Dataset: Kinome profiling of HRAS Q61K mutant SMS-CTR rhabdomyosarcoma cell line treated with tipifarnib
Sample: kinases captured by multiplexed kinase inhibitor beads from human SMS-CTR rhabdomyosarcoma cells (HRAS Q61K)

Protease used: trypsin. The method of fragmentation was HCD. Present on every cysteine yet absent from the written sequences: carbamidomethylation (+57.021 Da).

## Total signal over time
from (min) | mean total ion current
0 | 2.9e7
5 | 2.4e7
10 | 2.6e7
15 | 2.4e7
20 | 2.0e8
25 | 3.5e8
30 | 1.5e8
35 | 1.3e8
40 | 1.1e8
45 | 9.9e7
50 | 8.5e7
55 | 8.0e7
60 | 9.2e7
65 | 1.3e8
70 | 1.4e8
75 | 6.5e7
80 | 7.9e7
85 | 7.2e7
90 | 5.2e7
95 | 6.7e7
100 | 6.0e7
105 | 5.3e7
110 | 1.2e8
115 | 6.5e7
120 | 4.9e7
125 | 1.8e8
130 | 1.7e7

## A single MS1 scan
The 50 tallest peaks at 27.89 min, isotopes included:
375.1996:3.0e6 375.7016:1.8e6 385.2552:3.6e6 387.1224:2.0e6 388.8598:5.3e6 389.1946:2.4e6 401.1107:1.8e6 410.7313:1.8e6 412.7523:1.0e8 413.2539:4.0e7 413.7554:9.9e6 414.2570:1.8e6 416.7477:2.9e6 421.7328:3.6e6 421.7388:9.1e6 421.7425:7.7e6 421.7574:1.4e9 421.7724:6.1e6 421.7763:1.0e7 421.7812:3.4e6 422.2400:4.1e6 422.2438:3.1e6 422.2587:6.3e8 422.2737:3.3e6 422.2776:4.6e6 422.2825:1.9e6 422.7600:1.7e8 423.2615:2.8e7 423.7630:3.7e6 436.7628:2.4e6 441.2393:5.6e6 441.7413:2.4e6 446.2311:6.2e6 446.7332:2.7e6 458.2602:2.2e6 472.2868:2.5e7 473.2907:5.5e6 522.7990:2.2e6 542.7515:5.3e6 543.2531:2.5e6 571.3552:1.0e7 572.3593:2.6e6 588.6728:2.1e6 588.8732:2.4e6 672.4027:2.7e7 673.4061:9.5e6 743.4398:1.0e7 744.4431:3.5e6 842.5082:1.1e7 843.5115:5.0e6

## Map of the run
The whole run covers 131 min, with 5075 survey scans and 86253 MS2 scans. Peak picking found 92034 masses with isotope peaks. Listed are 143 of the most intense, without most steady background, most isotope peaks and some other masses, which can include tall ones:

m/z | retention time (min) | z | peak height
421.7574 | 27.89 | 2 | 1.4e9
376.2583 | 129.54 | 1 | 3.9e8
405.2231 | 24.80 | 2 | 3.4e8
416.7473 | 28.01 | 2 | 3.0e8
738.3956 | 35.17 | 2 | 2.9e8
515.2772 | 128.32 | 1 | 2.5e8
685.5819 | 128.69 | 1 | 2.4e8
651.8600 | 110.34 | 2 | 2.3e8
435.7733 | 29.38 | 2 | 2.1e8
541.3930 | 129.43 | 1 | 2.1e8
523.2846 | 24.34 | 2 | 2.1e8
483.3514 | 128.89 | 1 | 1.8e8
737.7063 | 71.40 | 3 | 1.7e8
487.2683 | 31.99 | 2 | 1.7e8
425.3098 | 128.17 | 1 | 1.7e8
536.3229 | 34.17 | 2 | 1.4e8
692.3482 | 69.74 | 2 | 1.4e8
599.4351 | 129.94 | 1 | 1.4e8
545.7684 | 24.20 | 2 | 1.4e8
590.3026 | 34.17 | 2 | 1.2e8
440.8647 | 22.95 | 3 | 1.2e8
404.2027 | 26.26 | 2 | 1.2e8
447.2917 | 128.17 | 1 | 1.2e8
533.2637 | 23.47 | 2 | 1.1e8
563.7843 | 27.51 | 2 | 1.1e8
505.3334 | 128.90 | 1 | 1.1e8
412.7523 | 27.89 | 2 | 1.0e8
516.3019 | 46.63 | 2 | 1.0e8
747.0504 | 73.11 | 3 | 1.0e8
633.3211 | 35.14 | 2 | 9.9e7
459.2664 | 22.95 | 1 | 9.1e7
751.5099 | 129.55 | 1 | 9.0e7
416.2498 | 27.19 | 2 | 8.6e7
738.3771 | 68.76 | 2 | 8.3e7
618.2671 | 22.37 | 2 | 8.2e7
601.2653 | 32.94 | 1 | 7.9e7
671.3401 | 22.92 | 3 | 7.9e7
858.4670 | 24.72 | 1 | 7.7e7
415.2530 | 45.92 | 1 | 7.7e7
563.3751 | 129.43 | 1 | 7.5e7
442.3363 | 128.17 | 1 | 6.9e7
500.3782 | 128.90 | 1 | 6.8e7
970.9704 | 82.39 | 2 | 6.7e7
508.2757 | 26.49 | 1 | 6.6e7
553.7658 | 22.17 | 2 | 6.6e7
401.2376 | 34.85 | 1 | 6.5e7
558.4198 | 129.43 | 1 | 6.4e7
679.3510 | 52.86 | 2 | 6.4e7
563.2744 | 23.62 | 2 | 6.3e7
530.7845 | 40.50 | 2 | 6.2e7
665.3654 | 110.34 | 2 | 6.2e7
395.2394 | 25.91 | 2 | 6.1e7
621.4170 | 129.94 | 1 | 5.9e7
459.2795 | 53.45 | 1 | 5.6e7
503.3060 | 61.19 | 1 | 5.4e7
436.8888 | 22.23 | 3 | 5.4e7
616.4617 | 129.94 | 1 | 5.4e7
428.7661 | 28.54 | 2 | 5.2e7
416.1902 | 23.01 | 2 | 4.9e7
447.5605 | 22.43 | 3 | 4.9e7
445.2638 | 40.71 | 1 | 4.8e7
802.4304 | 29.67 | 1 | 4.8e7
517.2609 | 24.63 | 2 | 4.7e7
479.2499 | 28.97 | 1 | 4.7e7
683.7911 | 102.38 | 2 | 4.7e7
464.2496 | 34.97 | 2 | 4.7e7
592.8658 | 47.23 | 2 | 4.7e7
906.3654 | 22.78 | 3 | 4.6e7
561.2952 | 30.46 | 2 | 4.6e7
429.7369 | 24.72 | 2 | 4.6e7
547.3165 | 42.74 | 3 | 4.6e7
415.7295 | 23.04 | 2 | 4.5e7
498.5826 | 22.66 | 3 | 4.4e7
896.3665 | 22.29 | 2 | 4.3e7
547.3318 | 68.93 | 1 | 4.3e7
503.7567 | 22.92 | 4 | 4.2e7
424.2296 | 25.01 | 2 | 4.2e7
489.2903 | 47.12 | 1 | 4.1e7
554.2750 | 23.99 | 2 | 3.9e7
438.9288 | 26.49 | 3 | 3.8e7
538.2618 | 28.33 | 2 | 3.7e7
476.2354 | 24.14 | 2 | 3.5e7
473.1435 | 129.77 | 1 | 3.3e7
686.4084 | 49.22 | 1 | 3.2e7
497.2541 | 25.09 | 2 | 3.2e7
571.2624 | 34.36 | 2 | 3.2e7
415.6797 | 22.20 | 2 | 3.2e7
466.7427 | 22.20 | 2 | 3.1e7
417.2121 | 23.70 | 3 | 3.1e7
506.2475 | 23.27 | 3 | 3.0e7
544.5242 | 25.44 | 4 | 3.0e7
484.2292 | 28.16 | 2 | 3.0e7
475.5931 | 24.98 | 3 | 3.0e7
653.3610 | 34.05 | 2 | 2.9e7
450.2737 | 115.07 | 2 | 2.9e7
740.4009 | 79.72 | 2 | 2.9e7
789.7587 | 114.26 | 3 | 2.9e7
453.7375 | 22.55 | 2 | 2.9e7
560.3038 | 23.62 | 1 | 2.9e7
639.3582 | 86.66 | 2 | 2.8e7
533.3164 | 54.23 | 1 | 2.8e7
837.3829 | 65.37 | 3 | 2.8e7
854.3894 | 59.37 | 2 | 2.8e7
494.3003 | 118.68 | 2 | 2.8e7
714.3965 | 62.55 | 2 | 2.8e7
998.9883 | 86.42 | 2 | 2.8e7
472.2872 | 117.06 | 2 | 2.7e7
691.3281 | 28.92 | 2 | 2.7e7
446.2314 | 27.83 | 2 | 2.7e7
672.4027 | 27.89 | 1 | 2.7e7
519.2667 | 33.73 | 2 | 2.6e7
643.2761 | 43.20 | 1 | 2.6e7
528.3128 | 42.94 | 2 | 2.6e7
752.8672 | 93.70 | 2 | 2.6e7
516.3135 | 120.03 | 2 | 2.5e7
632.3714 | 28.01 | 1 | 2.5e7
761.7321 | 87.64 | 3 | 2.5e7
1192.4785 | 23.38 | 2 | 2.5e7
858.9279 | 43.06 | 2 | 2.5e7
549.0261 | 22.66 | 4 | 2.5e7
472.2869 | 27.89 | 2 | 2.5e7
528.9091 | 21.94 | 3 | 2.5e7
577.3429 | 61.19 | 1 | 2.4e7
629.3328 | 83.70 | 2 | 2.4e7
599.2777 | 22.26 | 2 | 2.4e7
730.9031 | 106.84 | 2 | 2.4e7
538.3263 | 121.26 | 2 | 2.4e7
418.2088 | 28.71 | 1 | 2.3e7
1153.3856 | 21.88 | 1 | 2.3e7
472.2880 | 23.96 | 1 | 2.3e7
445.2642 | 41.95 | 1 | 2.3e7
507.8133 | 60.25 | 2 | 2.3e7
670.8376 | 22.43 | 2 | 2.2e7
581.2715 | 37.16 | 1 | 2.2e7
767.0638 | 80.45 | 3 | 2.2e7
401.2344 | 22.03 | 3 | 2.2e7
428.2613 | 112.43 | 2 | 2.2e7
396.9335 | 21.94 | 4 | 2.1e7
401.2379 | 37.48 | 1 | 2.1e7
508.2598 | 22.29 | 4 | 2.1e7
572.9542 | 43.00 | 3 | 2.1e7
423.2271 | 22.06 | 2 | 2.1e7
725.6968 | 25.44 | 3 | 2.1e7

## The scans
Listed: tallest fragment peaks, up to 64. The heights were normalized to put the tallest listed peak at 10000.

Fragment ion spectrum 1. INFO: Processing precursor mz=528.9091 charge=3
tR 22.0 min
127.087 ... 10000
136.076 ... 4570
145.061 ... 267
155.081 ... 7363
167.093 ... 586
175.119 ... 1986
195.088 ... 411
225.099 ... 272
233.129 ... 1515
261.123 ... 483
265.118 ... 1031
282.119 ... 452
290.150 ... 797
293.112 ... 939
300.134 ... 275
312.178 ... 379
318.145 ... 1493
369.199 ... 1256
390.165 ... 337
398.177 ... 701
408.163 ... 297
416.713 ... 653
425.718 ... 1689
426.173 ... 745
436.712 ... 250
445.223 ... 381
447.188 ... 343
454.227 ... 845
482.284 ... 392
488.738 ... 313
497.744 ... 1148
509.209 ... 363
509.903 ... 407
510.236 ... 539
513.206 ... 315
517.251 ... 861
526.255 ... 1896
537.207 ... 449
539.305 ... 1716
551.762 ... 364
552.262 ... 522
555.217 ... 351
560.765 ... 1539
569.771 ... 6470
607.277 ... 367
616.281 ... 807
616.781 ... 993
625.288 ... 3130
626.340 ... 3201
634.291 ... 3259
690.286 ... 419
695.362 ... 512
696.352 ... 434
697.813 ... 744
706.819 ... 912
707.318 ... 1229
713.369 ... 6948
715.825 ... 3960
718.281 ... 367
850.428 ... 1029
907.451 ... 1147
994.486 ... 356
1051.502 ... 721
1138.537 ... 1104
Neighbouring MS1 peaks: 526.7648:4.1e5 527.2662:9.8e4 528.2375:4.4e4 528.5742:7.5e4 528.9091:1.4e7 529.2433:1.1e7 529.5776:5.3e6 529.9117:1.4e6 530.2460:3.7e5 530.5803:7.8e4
Proposed sequence: GPYESGSGHSSGLGHR
Certainty: 99%
Source protein: Hornerin (HRNR, Q86YZ3), a common contaminant
Ion assignments: 127.087 is a2; 136.076 is imm Y; 145.061 is internal-SG; 155.081 is b2; 167.093 is internal-GH-CO; 175.119 is y1; 195.088 is internal-GH; 225.099 is internal-HS; 233.129 is internal-PY-CO; 261.123 is internal-PY; 265.118 is internal-YE-CO; 282.119 is internal-SGH; 290.150 is a3; 293.112 is internal-YE; 300.134 is b3-H2O; 312.178 is y2; 318.145 is b3; 369.199 is y3; 390.165 is internal-PYE; 416.713 is y8-H2O(2+); 425.718 is y8(2+); 445.223 is y9-H2O(2+); 447.188 is b4; 454.227 is y9(2+); 482.284 is y4; 488.738 is y10-H2O(2+); 497.744 is y10(2+); 509.903 is y15(3+); 510.236 is y15(3+) M+1; 517.251 is y11-H2O(2+); 526.255 is y11(2+); 539.305 is y5; 560.765 is y12-H2O(2+); 569.771 is y12(2+); 625.288 is y13-H2O(2+); 626.340 is y6; 634.291 is y13(2+); 695.362 is y7-H2O; 706.819 is y14-H2O(2+); 707.318 is y14-H2O(2+) M+1; 713.369 is y7; 715.825 is y14(2+); 850.428 is y8; 907.451 is y9; 994.486 is y10; 1051.502 is y11; 1138.537 is y12

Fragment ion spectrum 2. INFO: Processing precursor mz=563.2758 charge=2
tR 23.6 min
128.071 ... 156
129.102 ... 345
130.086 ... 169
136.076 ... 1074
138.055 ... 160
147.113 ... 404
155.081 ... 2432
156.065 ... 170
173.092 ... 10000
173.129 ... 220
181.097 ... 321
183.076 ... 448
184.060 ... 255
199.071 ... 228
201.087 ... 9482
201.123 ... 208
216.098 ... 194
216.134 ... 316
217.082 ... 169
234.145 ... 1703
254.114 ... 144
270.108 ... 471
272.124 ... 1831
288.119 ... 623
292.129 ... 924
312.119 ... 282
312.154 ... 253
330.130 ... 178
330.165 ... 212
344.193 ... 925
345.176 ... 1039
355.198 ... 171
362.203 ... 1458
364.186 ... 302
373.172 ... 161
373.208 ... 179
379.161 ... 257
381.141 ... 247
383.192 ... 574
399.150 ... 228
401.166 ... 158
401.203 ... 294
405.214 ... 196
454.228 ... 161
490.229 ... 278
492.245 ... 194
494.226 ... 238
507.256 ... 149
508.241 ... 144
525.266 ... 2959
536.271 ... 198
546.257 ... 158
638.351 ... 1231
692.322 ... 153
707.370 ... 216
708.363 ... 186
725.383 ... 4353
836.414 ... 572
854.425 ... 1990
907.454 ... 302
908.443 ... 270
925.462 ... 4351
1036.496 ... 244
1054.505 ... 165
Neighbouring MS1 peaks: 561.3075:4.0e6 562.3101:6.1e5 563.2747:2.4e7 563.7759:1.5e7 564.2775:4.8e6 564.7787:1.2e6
Proposed sequence: AEAESLYQSK
Certainty: 99%
Source protein: Keratin, type II cytoskeletal 1 (KRT1, P04264) (or a close relative), a common contaminant
Ion assignments: 129.102 is y1-H2O; 130.086 is y1-NH3; 136.076 is imm Y; 147.113 is y1; 173.092 is a2; 173.129 is internal-SL-CO; 183.076 is b2-H2O; 199.071 is internal-ES-H2O; 201.087 is b2; 201.123 is internal-SL; 216.098 is internal-QS; 216.134 is y2-H2O; 217.082 is internal-ES; 234.145 is y2; 254.114 is b3-H2O; 270.108 is internal-AES-H2O; 272.124 is b3; 288.119 is internal-AES; 292.129 is internal-YQ; 312.119 is internal-EAE-H2O; 312.154 is internal-ESL-H2O; 330.130 is internal-EAE; 330.165 is internal-ESL; 344.193 is y3-H2O; 345.176 is y3-NH3; 362.203 is y3; 364.186 is internal-SLY; 373.172 is a4; 379.161 is internal-YQS; 401.166 is b4; 401.203 is internal-AESL; 405.214 is internal-LYQ; 454.228 is y8-H2O(2+); 492.245 is internal-SLYQ; 507.256 is y4-H2O; 508.241 is y4-NH3; 525.266 is y4; 638.351 is y5; 707.370 is y6-H2O; 708.363 is y6-NH3; 725.383 is y6; 836.414 is y7-H2O; 854.425 is y7; 907.454 is y8-H2O; 908.443 is y8-NH3; 925.462 is y8; 1036.496 is y9-H2O; 1054.505 is y9

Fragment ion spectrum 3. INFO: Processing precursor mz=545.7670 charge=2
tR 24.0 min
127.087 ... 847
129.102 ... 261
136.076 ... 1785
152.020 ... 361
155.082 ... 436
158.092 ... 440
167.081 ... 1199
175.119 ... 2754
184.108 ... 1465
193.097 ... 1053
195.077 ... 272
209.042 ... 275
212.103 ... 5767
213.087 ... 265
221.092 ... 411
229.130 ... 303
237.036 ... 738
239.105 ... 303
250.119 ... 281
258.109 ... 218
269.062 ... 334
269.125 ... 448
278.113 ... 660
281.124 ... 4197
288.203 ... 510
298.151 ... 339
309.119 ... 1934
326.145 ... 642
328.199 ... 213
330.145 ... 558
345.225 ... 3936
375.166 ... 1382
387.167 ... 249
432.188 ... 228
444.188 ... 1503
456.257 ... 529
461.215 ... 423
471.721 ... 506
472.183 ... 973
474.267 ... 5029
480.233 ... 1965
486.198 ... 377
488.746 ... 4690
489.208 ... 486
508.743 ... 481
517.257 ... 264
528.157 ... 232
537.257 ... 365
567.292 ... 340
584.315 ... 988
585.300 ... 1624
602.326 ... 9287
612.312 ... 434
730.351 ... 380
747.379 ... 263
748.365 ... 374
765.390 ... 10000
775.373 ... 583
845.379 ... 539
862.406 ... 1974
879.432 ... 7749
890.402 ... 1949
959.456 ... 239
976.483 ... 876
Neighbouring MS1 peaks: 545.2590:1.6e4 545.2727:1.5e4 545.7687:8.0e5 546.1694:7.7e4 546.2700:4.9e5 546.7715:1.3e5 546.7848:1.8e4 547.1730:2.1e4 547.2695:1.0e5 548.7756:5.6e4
Proposed sequence: GGPNYQEGLR
Certainty: 99%
Source protein: ATP-citrate synthase (ACLY, P53396)
Ion assignments: 127.087 is internal-GP-CO; 136.076 is imm Y; 155.082 is internal-GP; 158.092 is y1-NH3; 175.119 is y1; 184.108 is a3; 212.103 is b3; 250.119 is internal-NY-CO; 258.109 is internal-QE; 269.125 is internal-GPN; 278.113 is internal-NY; 288.203 is y2; 298.151 is a4; 309.119 is b4-NH3; 326.145 is b4; 328.199 is y3-NH3; 345.225 is y3; 375.166 is internal-PNY; 432.188 is internal-GPNY; 456.257 is y4-H2O; 461.215 is a5; 472.183 is b5-NH3; 474.267 is y4; 480.233 is y8-NH3(2+); 488.746 is y8(2+); 489.208 is b5; 508.743 is y9-NH3(2+); 517.257 is y9(2+); 537.257 is precursor-NH3(2+); 584.315 is y5-H2O; 585.300 is y5-NH3; 602.326 is y5; 747.379 is y6-H2O; 748.365 is y6-NH3; 765.390 is y6; 862.406 is y7-NH3; 879.432 is y7; 959.456 is y8-NH3; 976.483 is y8

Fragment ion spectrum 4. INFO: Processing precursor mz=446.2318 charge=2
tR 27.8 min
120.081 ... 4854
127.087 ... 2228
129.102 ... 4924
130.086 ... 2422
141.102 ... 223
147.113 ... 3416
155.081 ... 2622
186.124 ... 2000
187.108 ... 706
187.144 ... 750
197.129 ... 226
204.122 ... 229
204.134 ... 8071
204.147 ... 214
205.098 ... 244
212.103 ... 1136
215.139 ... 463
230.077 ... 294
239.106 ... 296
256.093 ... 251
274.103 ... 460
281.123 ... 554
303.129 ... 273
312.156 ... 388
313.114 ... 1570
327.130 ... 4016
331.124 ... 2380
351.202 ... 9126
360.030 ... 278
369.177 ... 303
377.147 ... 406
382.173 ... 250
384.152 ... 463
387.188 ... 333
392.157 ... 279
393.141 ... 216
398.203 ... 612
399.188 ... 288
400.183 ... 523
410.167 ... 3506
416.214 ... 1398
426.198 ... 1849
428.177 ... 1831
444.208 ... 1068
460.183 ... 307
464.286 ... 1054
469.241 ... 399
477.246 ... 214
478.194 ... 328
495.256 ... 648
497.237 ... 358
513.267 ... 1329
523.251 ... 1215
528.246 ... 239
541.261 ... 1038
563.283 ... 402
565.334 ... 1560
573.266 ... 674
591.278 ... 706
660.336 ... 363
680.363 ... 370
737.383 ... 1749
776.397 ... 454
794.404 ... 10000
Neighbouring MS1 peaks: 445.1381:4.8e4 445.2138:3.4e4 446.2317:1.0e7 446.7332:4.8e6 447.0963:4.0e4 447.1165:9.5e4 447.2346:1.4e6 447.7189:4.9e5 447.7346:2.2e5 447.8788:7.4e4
Proposed sequence: PGGDTIFGK
Certainty: 99%
Source protein: Adenosine 5'-monophosphoramidase HINT1 (HINT1, P49773)
Ion assignments: 120.081 is imm F; 127.087 is a2; 129.102 is y1-H2O; 130.086 is y1-NH3; 147.113 is y1; 155.081 is b2; 186.124 is y2-H2O; 187.108 is y2-NH3; 187.144 is internal-TI-CO; 197.129 is internal-TI-H2O; 204.134 is y2; 205.098 is internal-FG; 212.103 is b3; 215.139 is internal-TI; 230.077 is internal-GGD; 256.093 is internal-GDT-H2O; 274.103 is internal-GDT; 327.130 is b4; 331.124 is internal-GGDT; 351.202 is y3; 387.188 is internal-GDTI; 400.183 is a5; 410.167 is b5-H2O; 428.177 is b5; 464.286 is y4; 513.267 is a6; 523.251 is b6-H2O; 541.261 is b6; 565.334 is y5; 680.363 is y6; 737.383 is y7; 776.397 is y8-H2O; 794.404 is y8

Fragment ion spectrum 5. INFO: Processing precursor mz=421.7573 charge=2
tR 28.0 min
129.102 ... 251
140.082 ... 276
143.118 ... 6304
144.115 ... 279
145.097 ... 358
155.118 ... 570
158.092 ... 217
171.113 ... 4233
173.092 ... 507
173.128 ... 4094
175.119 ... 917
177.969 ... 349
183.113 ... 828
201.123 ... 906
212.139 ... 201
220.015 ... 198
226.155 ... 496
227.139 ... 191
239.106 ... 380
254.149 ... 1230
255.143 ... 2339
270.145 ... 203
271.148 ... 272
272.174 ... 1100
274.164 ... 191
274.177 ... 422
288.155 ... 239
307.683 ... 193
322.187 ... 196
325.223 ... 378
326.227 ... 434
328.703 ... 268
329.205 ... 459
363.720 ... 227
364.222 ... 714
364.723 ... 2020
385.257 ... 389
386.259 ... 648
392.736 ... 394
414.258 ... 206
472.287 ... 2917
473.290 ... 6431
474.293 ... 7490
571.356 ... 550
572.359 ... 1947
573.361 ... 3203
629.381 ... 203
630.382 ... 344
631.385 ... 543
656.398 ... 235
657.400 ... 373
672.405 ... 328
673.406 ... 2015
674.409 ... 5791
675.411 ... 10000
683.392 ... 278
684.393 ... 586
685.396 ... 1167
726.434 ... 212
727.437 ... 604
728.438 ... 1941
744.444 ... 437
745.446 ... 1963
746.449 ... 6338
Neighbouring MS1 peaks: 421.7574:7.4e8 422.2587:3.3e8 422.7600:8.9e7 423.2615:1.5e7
Proposed sequence: VATVSLPR
Certainty: 99%
Source protein: Trypsin (P00761, Sus scrofa), a common contaminant
Ion assignments: 143.118 is a2; 158.092 is y1-NH3; 171.113 is b2; 175.119 is y1; 254.149 is b3-H2O; 255.143 is y2-NH3; 270.145 is internal-TVS-H2O; 272.174 is y2; 288.155 is internal-TVS; 385.257 is y3; 472.287 is y4; 672.405 is y6

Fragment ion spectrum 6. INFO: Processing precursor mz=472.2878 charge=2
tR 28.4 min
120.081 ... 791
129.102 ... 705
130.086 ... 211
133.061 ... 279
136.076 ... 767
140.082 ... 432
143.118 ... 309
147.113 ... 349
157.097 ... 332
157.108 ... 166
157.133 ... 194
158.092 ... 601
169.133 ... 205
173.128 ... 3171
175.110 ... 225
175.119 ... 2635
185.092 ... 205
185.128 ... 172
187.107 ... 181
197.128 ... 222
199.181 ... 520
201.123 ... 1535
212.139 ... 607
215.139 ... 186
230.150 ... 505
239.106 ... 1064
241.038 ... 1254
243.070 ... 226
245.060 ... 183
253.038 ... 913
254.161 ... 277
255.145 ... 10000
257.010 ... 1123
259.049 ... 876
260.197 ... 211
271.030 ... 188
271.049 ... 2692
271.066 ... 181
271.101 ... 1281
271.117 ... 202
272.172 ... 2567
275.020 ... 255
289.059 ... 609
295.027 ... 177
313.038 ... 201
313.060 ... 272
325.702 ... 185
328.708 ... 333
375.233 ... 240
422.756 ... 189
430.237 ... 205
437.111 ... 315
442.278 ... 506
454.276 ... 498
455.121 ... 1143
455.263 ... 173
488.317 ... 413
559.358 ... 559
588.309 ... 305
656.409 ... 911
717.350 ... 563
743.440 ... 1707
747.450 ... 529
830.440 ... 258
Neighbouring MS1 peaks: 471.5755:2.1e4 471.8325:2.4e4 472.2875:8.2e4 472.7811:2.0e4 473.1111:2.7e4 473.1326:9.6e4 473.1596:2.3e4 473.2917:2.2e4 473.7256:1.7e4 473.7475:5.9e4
Proposed sequence: TVSPALISR
Certainty: 90%
Source protein: Cullin-associated NEDD8-dissociated protein 1 (CAND1, Q86VP6)
Ion assignments: 157.108 is y1-H2O; 158.092 is y1-NH3; 173.128 is a2; 175.119 is y1; 201.123 is b2; 328.708 is y6(2+); 375.233 is y3; 488.317 is y4; 559.358 is y5; 656.409 is y6; 743.440 is y7

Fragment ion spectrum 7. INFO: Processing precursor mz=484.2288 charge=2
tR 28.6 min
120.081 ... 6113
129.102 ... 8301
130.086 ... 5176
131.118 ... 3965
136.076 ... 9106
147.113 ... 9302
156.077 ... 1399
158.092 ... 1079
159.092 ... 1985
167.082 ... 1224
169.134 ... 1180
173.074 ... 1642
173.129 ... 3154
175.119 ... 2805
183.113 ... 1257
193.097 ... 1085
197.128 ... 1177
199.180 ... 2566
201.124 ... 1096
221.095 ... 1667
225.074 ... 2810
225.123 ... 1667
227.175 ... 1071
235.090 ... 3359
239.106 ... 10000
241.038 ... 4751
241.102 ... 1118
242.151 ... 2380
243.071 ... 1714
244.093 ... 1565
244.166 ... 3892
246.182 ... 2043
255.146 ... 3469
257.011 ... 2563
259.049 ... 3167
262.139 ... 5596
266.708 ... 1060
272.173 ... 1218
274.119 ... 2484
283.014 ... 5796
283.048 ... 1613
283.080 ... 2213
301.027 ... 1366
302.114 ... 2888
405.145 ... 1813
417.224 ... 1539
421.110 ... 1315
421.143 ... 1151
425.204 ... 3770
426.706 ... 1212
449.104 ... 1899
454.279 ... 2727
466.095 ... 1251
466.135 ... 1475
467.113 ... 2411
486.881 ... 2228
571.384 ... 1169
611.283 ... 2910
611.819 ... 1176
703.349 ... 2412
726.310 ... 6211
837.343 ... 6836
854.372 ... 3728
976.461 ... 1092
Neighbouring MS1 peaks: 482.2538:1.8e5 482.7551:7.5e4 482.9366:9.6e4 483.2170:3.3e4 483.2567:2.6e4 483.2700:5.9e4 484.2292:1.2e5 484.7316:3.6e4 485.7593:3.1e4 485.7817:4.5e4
Proposed sequence: IQDWYDK
Certainty: 99%
Source protein: Keratin, type I cytoskeletal 9 (KRT9, P35527) (or a close relative), a common contaminant
Ion assignments: 129.102 is y1-H2O; 130.086 is y1-NH3; 136.076 is imm Y; 147.113 is y1; 159.092 is imm W; 225.123 is b2-NH3; 242.151 is b2; 262.139 is y2; 425.204 is y3; 611.283 is y4; 726.310 is y5; 837.343 is y6-NH3; 854.372 is y6

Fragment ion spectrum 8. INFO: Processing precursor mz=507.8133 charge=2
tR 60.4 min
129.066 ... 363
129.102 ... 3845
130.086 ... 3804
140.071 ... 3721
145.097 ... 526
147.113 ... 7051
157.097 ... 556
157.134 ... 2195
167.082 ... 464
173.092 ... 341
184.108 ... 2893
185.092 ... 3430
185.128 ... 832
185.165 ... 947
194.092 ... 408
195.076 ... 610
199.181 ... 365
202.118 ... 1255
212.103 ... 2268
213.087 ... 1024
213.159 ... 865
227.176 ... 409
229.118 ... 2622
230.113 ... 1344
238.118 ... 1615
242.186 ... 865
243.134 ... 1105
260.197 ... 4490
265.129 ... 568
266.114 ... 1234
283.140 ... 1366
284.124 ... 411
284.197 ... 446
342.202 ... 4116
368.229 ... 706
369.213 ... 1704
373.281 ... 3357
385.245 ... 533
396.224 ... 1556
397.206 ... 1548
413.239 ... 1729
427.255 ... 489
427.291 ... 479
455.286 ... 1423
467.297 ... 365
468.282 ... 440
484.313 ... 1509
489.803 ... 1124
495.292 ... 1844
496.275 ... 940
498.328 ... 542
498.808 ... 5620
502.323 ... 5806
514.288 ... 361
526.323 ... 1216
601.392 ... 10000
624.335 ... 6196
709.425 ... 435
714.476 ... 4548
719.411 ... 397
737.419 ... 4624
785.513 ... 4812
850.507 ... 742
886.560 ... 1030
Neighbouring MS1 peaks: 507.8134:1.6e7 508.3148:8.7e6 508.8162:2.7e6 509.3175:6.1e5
Proposed sequence: QTALVELLK
Certainty: 99%
Source protein: Albumin (ALB, P02769, Bos taurus), a common contaminant
Ion assignments: 129.102 is y1-H2O; 130.086 is y1-NH3; 145.097 is internal-TA-CO; 147.113 is y1; 157.134 is internal-AL-CO; 173.092 is internal-TA; 185.128 is internal-AL; 185.165 is internal-LV-CO; 199.181 is internal-LL-CO; 202.118 is a2; 212.103 is b2-H2O; 213.087 is b2-NH3; 213.159 is internal-LV; 227.176 is internal-LL; 229.118 is internal-VE; 230.113 is b2; 242.186 is y2-H2O; 243.134 is internal-EL; 260.197 is y2; 283.140 is b3-H2O; 284.124 is b3-NH3; 284.197 is internal-ALV; 342.202 is internal-LVE; 373.281 is y3; 385.245 is internal-TALV; 396.224 is b4-H2O; 397.206 is b4-NH3; 413.239 is internal-ALVE; 455.286 is internal-LVEL; 484.313 is y4-H2O; 495.292 is b5-H2O; 496.275 is b5-NH3; 498.808 is precursor-H2O(2+); 502.323 is y4; 601.392 is y5; 624.335 is b6-H2O; 714.476 is y6; 737.419 is b7-H2O; 785.513 is y7; 850.507 is b8-H2O; 886.560 is y8

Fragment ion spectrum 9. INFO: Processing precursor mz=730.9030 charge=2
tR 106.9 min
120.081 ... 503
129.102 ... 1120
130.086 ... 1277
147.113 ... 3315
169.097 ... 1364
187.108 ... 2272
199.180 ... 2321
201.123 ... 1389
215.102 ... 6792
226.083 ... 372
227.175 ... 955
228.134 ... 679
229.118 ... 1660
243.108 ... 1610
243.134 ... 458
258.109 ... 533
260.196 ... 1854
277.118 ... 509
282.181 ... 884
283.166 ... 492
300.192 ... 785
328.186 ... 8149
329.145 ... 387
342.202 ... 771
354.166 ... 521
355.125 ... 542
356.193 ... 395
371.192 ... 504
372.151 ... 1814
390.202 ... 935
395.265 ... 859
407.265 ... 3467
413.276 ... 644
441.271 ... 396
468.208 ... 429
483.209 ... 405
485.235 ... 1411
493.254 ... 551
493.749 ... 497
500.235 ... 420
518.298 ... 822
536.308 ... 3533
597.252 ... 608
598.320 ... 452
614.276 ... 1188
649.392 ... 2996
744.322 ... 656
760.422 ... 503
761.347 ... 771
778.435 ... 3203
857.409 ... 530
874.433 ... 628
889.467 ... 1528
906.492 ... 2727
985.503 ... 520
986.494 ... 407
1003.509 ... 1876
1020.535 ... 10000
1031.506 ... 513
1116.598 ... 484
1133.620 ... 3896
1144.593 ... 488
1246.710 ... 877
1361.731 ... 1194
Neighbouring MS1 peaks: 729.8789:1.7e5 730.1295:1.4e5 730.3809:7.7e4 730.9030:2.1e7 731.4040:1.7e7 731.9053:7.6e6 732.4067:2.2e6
Proposed sequence: VDLLNQEIEFLK
Certainty: 99%
Source protein: Keratin, type II cytoskeletal 2 epidermal (KRT2, P35908) (or a close relative), a common contaminant
Ion assignments: 120.081 is imm F; 129.102 is y1-H2O; 130.086 is y1-NH3; 147.113 is y1; 187.108 is a2; 199.180 is internal-LL-CO; 201.123 is internal-DL-CO; 215.102 is b2; 227.175 is internal-LL; 228.134 is internal-LN; 229.118 is internal-DL; 243.108 is internal-NQ; 243.134 is internal-EI; 258.109 is internal-QE; 260.196 is y2; 277.118 is internal-EF; 300.192 is a3; 328.186 is b3; 342.202 is internal-DLL; 356.193 is internal-LNQ; 371.192 is internal-QEI; 372.151 is internal-NQE; 390.202 is internal-IEF; 407.265 is y3; 413.276 is a4; 441.271 is b4; 485.235 is internal-LNQE; 500.235 is internal-QEIE; 518.298 is y4-H2O; 536.308 is y4; 649.392 is y5; 760.422 is y6-H2O; 778.435 is y6; 889.467 is y7-NH3; 906.492 is y7; 1003.509 is y8-NH3; 1020.535 is y8; 1116.598 is y9-NH3; 1133.620 is y9; 1246.710 is y10; 1361.731 is y11

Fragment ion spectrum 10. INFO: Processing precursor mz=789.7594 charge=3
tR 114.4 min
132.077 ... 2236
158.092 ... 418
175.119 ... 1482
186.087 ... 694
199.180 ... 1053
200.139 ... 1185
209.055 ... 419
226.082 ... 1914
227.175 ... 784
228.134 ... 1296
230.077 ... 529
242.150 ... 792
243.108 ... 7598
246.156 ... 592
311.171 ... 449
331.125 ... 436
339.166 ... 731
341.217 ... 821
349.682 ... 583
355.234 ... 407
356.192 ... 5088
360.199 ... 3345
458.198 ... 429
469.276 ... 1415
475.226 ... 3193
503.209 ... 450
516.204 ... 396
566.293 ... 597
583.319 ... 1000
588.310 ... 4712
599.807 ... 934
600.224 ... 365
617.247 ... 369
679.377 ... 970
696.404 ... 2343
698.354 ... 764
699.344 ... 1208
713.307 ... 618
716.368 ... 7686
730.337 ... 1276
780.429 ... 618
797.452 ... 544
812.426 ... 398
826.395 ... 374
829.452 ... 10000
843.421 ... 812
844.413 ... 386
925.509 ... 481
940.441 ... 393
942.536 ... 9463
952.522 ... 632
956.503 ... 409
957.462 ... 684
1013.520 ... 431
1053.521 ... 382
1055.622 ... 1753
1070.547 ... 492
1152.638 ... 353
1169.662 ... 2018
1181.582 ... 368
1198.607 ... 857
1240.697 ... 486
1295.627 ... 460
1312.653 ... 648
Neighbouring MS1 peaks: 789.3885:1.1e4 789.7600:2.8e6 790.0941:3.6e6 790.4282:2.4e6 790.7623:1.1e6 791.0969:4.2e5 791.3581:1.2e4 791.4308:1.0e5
Proposed sequence: NQILNLTTDNANILLQIDNAR
Certainty: 99%
Source protein: Keratin, type I cytoskeletal 10 (KRT10, P13645) (or a close relative), a common contaminant
Ion assignments: 158.092 is y1-NH3; 175.119 is y1; 186.087 is internal-NA; 199.180 is internal-IL-CO; 200.139 is internal-LN-CO; 226.082 is b2-NH3; 227.175 is internal-IL; 228.134 is internal-LN; 230.077 is internal-DN; 242.150 is internal-QI; 243.108 is b2; 246.156 is y2; 331.125 is internal-TDN; 339.166 is b3-NH3; 341.217 is internal-ILN; 349.682 is y6-H2O(2+); 355.234 is internal-QIL; 356.192 is b3; 360.199 is y3; 458.198 is y4-NH3; 469.276 is b4; 475.226 is y4; 566.293 is b5-NH3; 583.319 is b5; 588.310 is y5; 679.377 is b6-NH3; 696.404 is b6; 698.354 is y6-H2O; 699.344 is y6-NH3; 716.368 is y6; 780.429 is b7-NH3; 797.452 is b7; 812.426 is y7-NH3; 829.452 is y7; 925.509 is y8-NH3; 942.536 is y8; 1013.520 is b9; 1055.622 is y9; 1152.638 is y10-NH3; 1169.662 is y10; 1181.582 is b11-NH3; 1198.607 is b11; 1240.697 is y11; 1295.627 is b12-NH3; 1312.653 is b12

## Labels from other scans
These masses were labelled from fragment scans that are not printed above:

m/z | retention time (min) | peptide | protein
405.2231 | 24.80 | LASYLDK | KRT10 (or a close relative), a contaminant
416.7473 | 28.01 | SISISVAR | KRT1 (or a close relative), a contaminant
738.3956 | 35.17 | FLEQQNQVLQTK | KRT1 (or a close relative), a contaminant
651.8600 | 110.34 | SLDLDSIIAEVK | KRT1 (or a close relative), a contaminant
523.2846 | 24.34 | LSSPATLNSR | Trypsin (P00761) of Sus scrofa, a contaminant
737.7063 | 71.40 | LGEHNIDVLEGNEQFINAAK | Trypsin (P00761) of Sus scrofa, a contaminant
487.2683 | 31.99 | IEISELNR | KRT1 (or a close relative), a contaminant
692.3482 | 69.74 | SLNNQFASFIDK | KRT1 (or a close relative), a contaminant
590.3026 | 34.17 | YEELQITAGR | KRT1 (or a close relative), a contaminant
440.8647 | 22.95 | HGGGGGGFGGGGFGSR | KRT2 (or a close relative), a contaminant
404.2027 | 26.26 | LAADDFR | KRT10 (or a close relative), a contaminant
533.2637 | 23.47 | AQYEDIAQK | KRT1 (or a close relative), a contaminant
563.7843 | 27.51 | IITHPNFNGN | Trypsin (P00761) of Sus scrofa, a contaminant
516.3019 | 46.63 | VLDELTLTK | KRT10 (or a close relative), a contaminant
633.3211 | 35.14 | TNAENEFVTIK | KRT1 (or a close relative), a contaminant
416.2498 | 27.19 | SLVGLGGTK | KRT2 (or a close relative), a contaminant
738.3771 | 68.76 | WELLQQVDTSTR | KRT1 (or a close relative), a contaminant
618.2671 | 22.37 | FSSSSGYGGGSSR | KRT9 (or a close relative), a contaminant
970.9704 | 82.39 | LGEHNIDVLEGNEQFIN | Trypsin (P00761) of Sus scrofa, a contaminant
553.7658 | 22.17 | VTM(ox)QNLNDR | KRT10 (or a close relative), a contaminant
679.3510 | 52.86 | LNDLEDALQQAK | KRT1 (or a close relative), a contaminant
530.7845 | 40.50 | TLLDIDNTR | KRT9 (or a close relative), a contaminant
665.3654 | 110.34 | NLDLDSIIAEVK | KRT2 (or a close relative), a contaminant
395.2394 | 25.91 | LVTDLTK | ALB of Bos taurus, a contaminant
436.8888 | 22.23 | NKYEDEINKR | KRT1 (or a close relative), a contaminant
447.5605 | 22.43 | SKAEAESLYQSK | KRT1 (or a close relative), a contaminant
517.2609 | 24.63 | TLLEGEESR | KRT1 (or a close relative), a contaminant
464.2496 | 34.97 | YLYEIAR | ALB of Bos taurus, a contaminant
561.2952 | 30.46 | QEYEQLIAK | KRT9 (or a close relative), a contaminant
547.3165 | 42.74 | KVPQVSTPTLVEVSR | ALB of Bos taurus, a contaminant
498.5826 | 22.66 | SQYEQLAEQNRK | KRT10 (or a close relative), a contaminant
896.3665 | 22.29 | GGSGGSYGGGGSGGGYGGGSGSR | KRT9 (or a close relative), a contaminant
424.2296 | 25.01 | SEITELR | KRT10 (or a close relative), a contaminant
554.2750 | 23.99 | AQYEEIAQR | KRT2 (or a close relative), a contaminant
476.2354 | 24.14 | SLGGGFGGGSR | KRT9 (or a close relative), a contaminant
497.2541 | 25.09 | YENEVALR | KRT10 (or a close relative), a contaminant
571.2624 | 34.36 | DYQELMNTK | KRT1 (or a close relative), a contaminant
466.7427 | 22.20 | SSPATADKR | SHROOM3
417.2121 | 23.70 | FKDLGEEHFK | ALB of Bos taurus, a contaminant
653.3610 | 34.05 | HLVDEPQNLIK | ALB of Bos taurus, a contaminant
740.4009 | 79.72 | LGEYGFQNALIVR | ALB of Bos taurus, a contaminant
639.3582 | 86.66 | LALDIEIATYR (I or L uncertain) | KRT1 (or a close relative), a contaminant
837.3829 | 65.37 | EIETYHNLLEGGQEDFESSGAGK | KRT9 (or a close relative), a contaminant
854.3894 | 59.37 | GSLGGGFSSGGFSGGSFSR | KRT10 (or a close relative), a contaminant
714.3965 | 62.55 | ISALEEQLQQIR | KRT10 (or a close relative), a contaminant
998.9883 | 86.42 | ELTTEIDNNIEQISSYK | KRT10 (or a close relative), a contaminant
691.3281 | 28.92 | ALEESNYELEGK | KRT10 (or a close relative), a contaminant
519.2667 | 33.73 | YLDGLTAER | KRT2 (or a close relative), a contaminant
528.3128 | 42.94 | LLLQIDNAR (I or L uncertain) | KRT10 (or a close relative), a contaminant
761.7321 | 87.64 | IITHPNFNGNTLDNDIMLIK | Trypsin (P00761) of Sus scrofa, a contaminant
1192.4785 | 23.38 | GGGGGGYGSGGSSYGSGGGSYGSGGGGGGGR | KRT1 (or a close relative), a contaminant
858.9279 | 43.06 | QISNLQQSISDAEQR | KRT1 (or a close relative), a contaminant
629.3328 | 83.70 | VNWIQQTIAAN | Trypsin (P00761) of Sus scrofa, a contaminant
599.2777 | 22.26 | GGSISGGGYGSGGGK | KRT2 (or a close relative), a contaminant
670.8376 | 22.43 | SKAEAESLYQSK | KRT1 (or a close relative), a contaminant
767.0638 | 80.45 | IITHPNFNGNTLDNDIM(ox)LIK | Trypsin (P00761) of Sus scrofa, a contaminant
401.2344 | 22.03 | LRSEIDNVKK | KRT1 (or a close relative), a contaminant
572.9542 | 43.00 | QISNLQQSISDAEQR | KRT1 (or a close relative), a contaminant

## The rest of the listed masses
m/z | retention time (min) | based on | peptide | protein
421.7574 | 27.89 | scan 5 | VATVSLPR | Trypsin (P00761) of Sus scrofa, a contaminant
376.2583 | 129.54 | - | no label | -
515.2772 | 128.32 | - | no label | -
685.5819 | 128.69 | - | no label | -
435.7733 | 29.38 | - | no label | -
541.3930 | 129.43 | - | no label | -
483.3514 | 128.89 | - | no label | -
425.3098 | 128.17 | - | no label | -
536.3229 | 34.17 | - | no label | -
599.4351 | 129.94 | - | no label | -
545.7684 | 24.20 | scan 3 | GGPNYQEGLR | ACLY
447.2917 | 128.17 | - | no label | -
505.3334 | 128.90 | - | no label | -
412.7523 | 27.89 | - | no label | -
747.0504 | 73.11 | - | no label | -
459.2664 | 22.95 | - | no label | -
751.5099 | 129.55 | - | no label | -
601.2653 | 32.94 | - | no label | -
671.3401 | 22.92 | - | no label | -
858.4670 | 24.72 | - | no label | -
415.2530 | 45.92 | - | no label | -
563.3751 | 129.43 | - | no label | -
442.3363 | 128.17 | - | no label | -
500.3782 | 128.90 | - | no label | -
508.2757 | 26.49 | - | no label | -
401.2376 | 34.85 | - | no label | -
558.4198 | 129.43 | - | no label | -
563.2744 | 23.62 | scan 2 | AEAESLYQSK | KRT1 (or a close relative), a contaminant
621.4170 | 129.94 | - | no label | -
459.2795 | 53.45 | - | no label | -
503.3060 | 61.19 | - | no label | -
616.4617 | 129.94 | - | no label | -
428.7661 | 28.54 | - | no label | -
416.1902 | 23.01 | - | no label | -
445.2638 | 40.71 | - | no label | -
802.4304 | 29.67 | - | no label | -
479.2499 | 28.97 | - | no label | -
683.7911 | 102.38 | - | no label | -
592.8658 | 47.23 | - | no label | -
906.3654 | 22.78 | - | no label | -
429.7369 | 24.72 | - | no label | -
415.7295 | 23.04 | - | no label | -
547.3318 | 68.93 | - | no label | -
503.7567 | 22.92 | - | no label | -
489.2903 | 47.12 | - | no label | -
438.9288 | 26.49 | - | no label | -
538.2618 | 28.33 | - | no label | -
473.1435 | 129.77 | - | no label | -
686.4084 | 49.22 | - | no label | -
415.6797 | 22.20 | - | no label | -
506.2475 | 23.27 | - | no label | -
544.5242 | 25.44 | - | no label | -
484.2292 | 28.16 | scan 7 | IQDWYDK | KRT9 (or a close relative), a contaminant
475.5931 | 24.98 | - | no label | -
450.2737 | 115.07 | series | likely a PEG-type polymer or detergent, one of a series with steps of C2H4O | -
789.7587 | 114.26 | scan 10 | NQILNLTTDNANILLQIDNAR | KRT10 (or a close relative), a contaminant
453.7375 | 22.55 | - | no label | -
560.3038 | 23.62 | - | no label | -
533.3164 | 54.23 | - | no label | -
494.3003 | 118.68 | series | likely a PEG-type polymer or detergent, one of a series with steps of C2H4O | -
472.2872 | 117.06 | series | likely a PEG-type polymer or detergent, one of a series with steps of C2H4O | -
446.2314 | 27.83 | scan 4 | PGGDTIFGK | HINT1
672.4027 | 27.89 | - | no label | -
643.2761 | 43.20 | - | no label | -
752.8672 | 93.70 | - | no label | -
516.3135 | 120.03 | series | likely a PEG-type polymer or detergent, one of a series with steps of C2H4O | -
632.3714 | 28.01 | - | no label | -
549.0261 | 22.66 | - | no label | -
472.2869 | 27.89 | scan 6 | TVSPALISR | CAND1
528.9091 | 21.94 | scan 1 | GPYESGSGHSSGLGHR | HRNR, a contaminant
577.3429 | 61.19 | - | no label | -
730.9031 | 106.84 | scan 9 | VDLLNQEIEFLK | KRT2 (or a close relative), a contaminant
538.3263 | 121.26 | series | likely a PEG-type polymer or detergent, one of a series with steps of C2H4O | -
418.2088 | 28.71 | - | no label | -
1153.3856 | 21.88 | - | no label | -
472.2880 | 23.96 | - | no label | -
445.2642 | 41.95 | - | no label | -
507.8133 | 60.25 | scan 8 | QTALVELLK | ALB of Bos taurus, a contaminant
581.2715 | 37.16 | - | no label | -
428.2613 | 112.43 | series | likely a PEG-type polymer or detergent, one of a series with steps of C2H4O | -
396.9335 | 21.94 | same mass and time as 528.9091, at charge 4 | GPYESGSGHSSGLGHR | HRNR, a contaminant
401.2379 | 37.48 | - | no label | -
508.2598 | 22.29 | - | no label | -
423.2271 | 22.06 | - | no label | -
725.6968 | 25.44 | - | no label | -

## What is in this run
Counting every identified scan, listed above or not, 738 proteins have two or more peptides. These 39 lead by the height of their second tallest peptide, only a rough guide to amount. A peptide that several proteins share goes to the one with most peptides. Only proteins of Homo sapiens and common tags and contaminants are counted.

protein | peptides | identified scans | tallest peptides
Keratin, type II cytoskeletal 1 (KRT1, P04264), a common contaminant | 153 | 710 | 3.0e8 2.9e8 2.9e8
Trypsin (P00761, Sus scrofa), a common contaminant | 45 | 271 | 1.4e9 2.1e8 1.7e8
Keratin, type I cytoskeletal 10 (KRT10, P13645), a common contaminant | 132 | 452 | 3.4e8 1.2e8 1.0e8
Keratin, type II cytoskeletal 2 epidermal (KRT2, P35908), a common contaminant | 110 | 436 | 1.2e8 8.6e7 8.1e7
Keratin, type I cytoskeletal 9 (KRT9, P35527), a common contaminant | 99 | 615 | 8.9e7 8.2e7 6.2e7
Albumin (ALB, P02769, Bos taurus), a common contaminant | 64 | 198 | 6.1e7 4.7e7 4.6e7
Alpha-S1-casein (CSN1S1, P02662, Bos taurus), a common contaminant | 24 | 59 | 3.4e7 2.0e7 6.2e6
Keratin, type II cytoskeletal 5 (KRT5, P13647), a common contaminant | 44 | 94 | 1.7e7 1.1e7 1.1e7
Hornerin (HRNR, Q86YZ3), a common contaminant | 32 | 57 | 2.5e7 1.1e7 8.3e6
Keratin, type I cytoskeletal 14 (KRT14, P02533), a common contaminant | 36 | 91 | 1.2e7 8.1e6 7.2e6
Alpha-S2-casein (CSN1S2, P02663, Bos taurus), a common contaminant | 17 | 28 | 1.1e7 7.9e6 7.3e6
Beta-casein (CSN2, P02666, Bos taurus), a common contaminant | 5 | 20 | 4.8e7 7.9e6 5.6e5
Cyclin-dependent kinase 6 (CDK6, Q00534) | 33 | 69 | 7.7e6 7.7e6 5.9e6
Casein kinase II subunit alpha (CSNK2A1, P68400) | 40 | 79 | 1.5e7 7.3e6 6.9e6
Adenosine 5'-monophosphoramidase HINT1 (HINT1, P49773) | 20 | 43 | 2.7e7 6.4e6 3.9e6
Aldehyde dehydrogenase X, mitochondrial (ALDH1B1, P30837) | 63 | 107 | 7.4e6 6.1e6 4.2e6
Tubulin alpha-1B chain (TUBA1B, P68363) (or a close relative) | 42 | 85 | 6.6e6 6.0e6 4.8e6
Transitional endoplasmic reticulum ATPase (VCP, P55072) | 97 | 201 | 8.0e6 5.9e6 5.2e6
cAMP-dependent protein kinase catalytic subunit alpha (PRKACA, P17612) | 21 | 30 | 6.0e6 5.8e6 5.3e6
Casein kinase II subunit beta (CSNK2B, P67870) | 22 | 43 | 6.5e6 5.0e6 4.0e6
Beta-lactoglobulin (LGB, P02754, Bos taurus), a common contaminant | 22 | 31 | 6.7e6 4.8e6 2.6e6
Keratin, type II cytoskeletal 6A (KRT6A, P02538), a common contaminant | 25 | 32 | 7.0e6 4.1e6 3.5e6
Calcium/calmodulin-dependent protein kinase type II subunit delta (CAMK2D, Q13557) | 19 | 31 | 4.8e6 4.0e6 4.0e6
Vimentin (VIM, P08670) | 36 | 69 | 5.3e6 3.6e6 3.2e6
Dual specificity mitogen-activated protein kinase kinase 1 (MAP2K1, Q02750) | 38 | 56 | 7.6e6 3.6e6 3.0e6
Calcium/calmodulin-dependent protein kinase type II subunit gamma (CAMK2G, Q13555) | 46 | 71 | 3.7e6 3.4e6 2.9e6
Mitogen-activated protein kinase 1 (MAPK1, P28482) | 37 | 78 | 4.4e6 3.2e6 2.5e6
Glycogen synthase kinase-3 beta (GSK3B, P49841) | 33 | 47 | 3.0e6 2.9e6 2.7e6
Nucleolysin TIAR (TIAL1, Q01085) | 28 | 44 | 2.9e6 2.9e6 1.5e6
Cyclin-dependent kinase 1 (CDK1, P06493) | 22 | 53 | 2.9e6 2.8e6 2.8e6
Tyrosine-protein kinase Yes (YES1, P07947) | 31 | 45 | 3.4e6 2.8e6 2.7e6
Tubulin beta chain (TUBB, P07437) | 54 | 116 | 3.2e6 2.7e6 2.6e6
ADP/ATP translocase 2 (SLC25A5, P05141) | 17 | 21 | 4.0e6 2.7e6 2.6e6
Focal adhesion kinase 1 (PTK2, Q05397) | 60 | 102 | 3.5e6 2.6e6 2.0e6
ATP-citrate synthase (ACLY, P53396) | 52 | 100 | 1.4e8 2.6e6 2.6e6
Bifunctional phosphoribosylaminoimidazole carboxylase/phosphoribosylaminoimidazole succinocarboxamide synthetase (PAICS, P22234) | 24 | 33 | 3.2e6 2.4e6 2.1e6
Actin, cytoplasmic 2 (ACTG1, P63261) | 21 | 32 | 3.8e6 2.3e6 1.6e6
Casein kinase I isoform alpha (CSNK1A1, P48729) | 15 | 26 | 4.2e6 2.3e6 1.6e6
DNA-dependent protein kinase catalytic subunit (PRKDC, P78527) | 177 | 248 | 4.0e6 2.2e6 2.1e6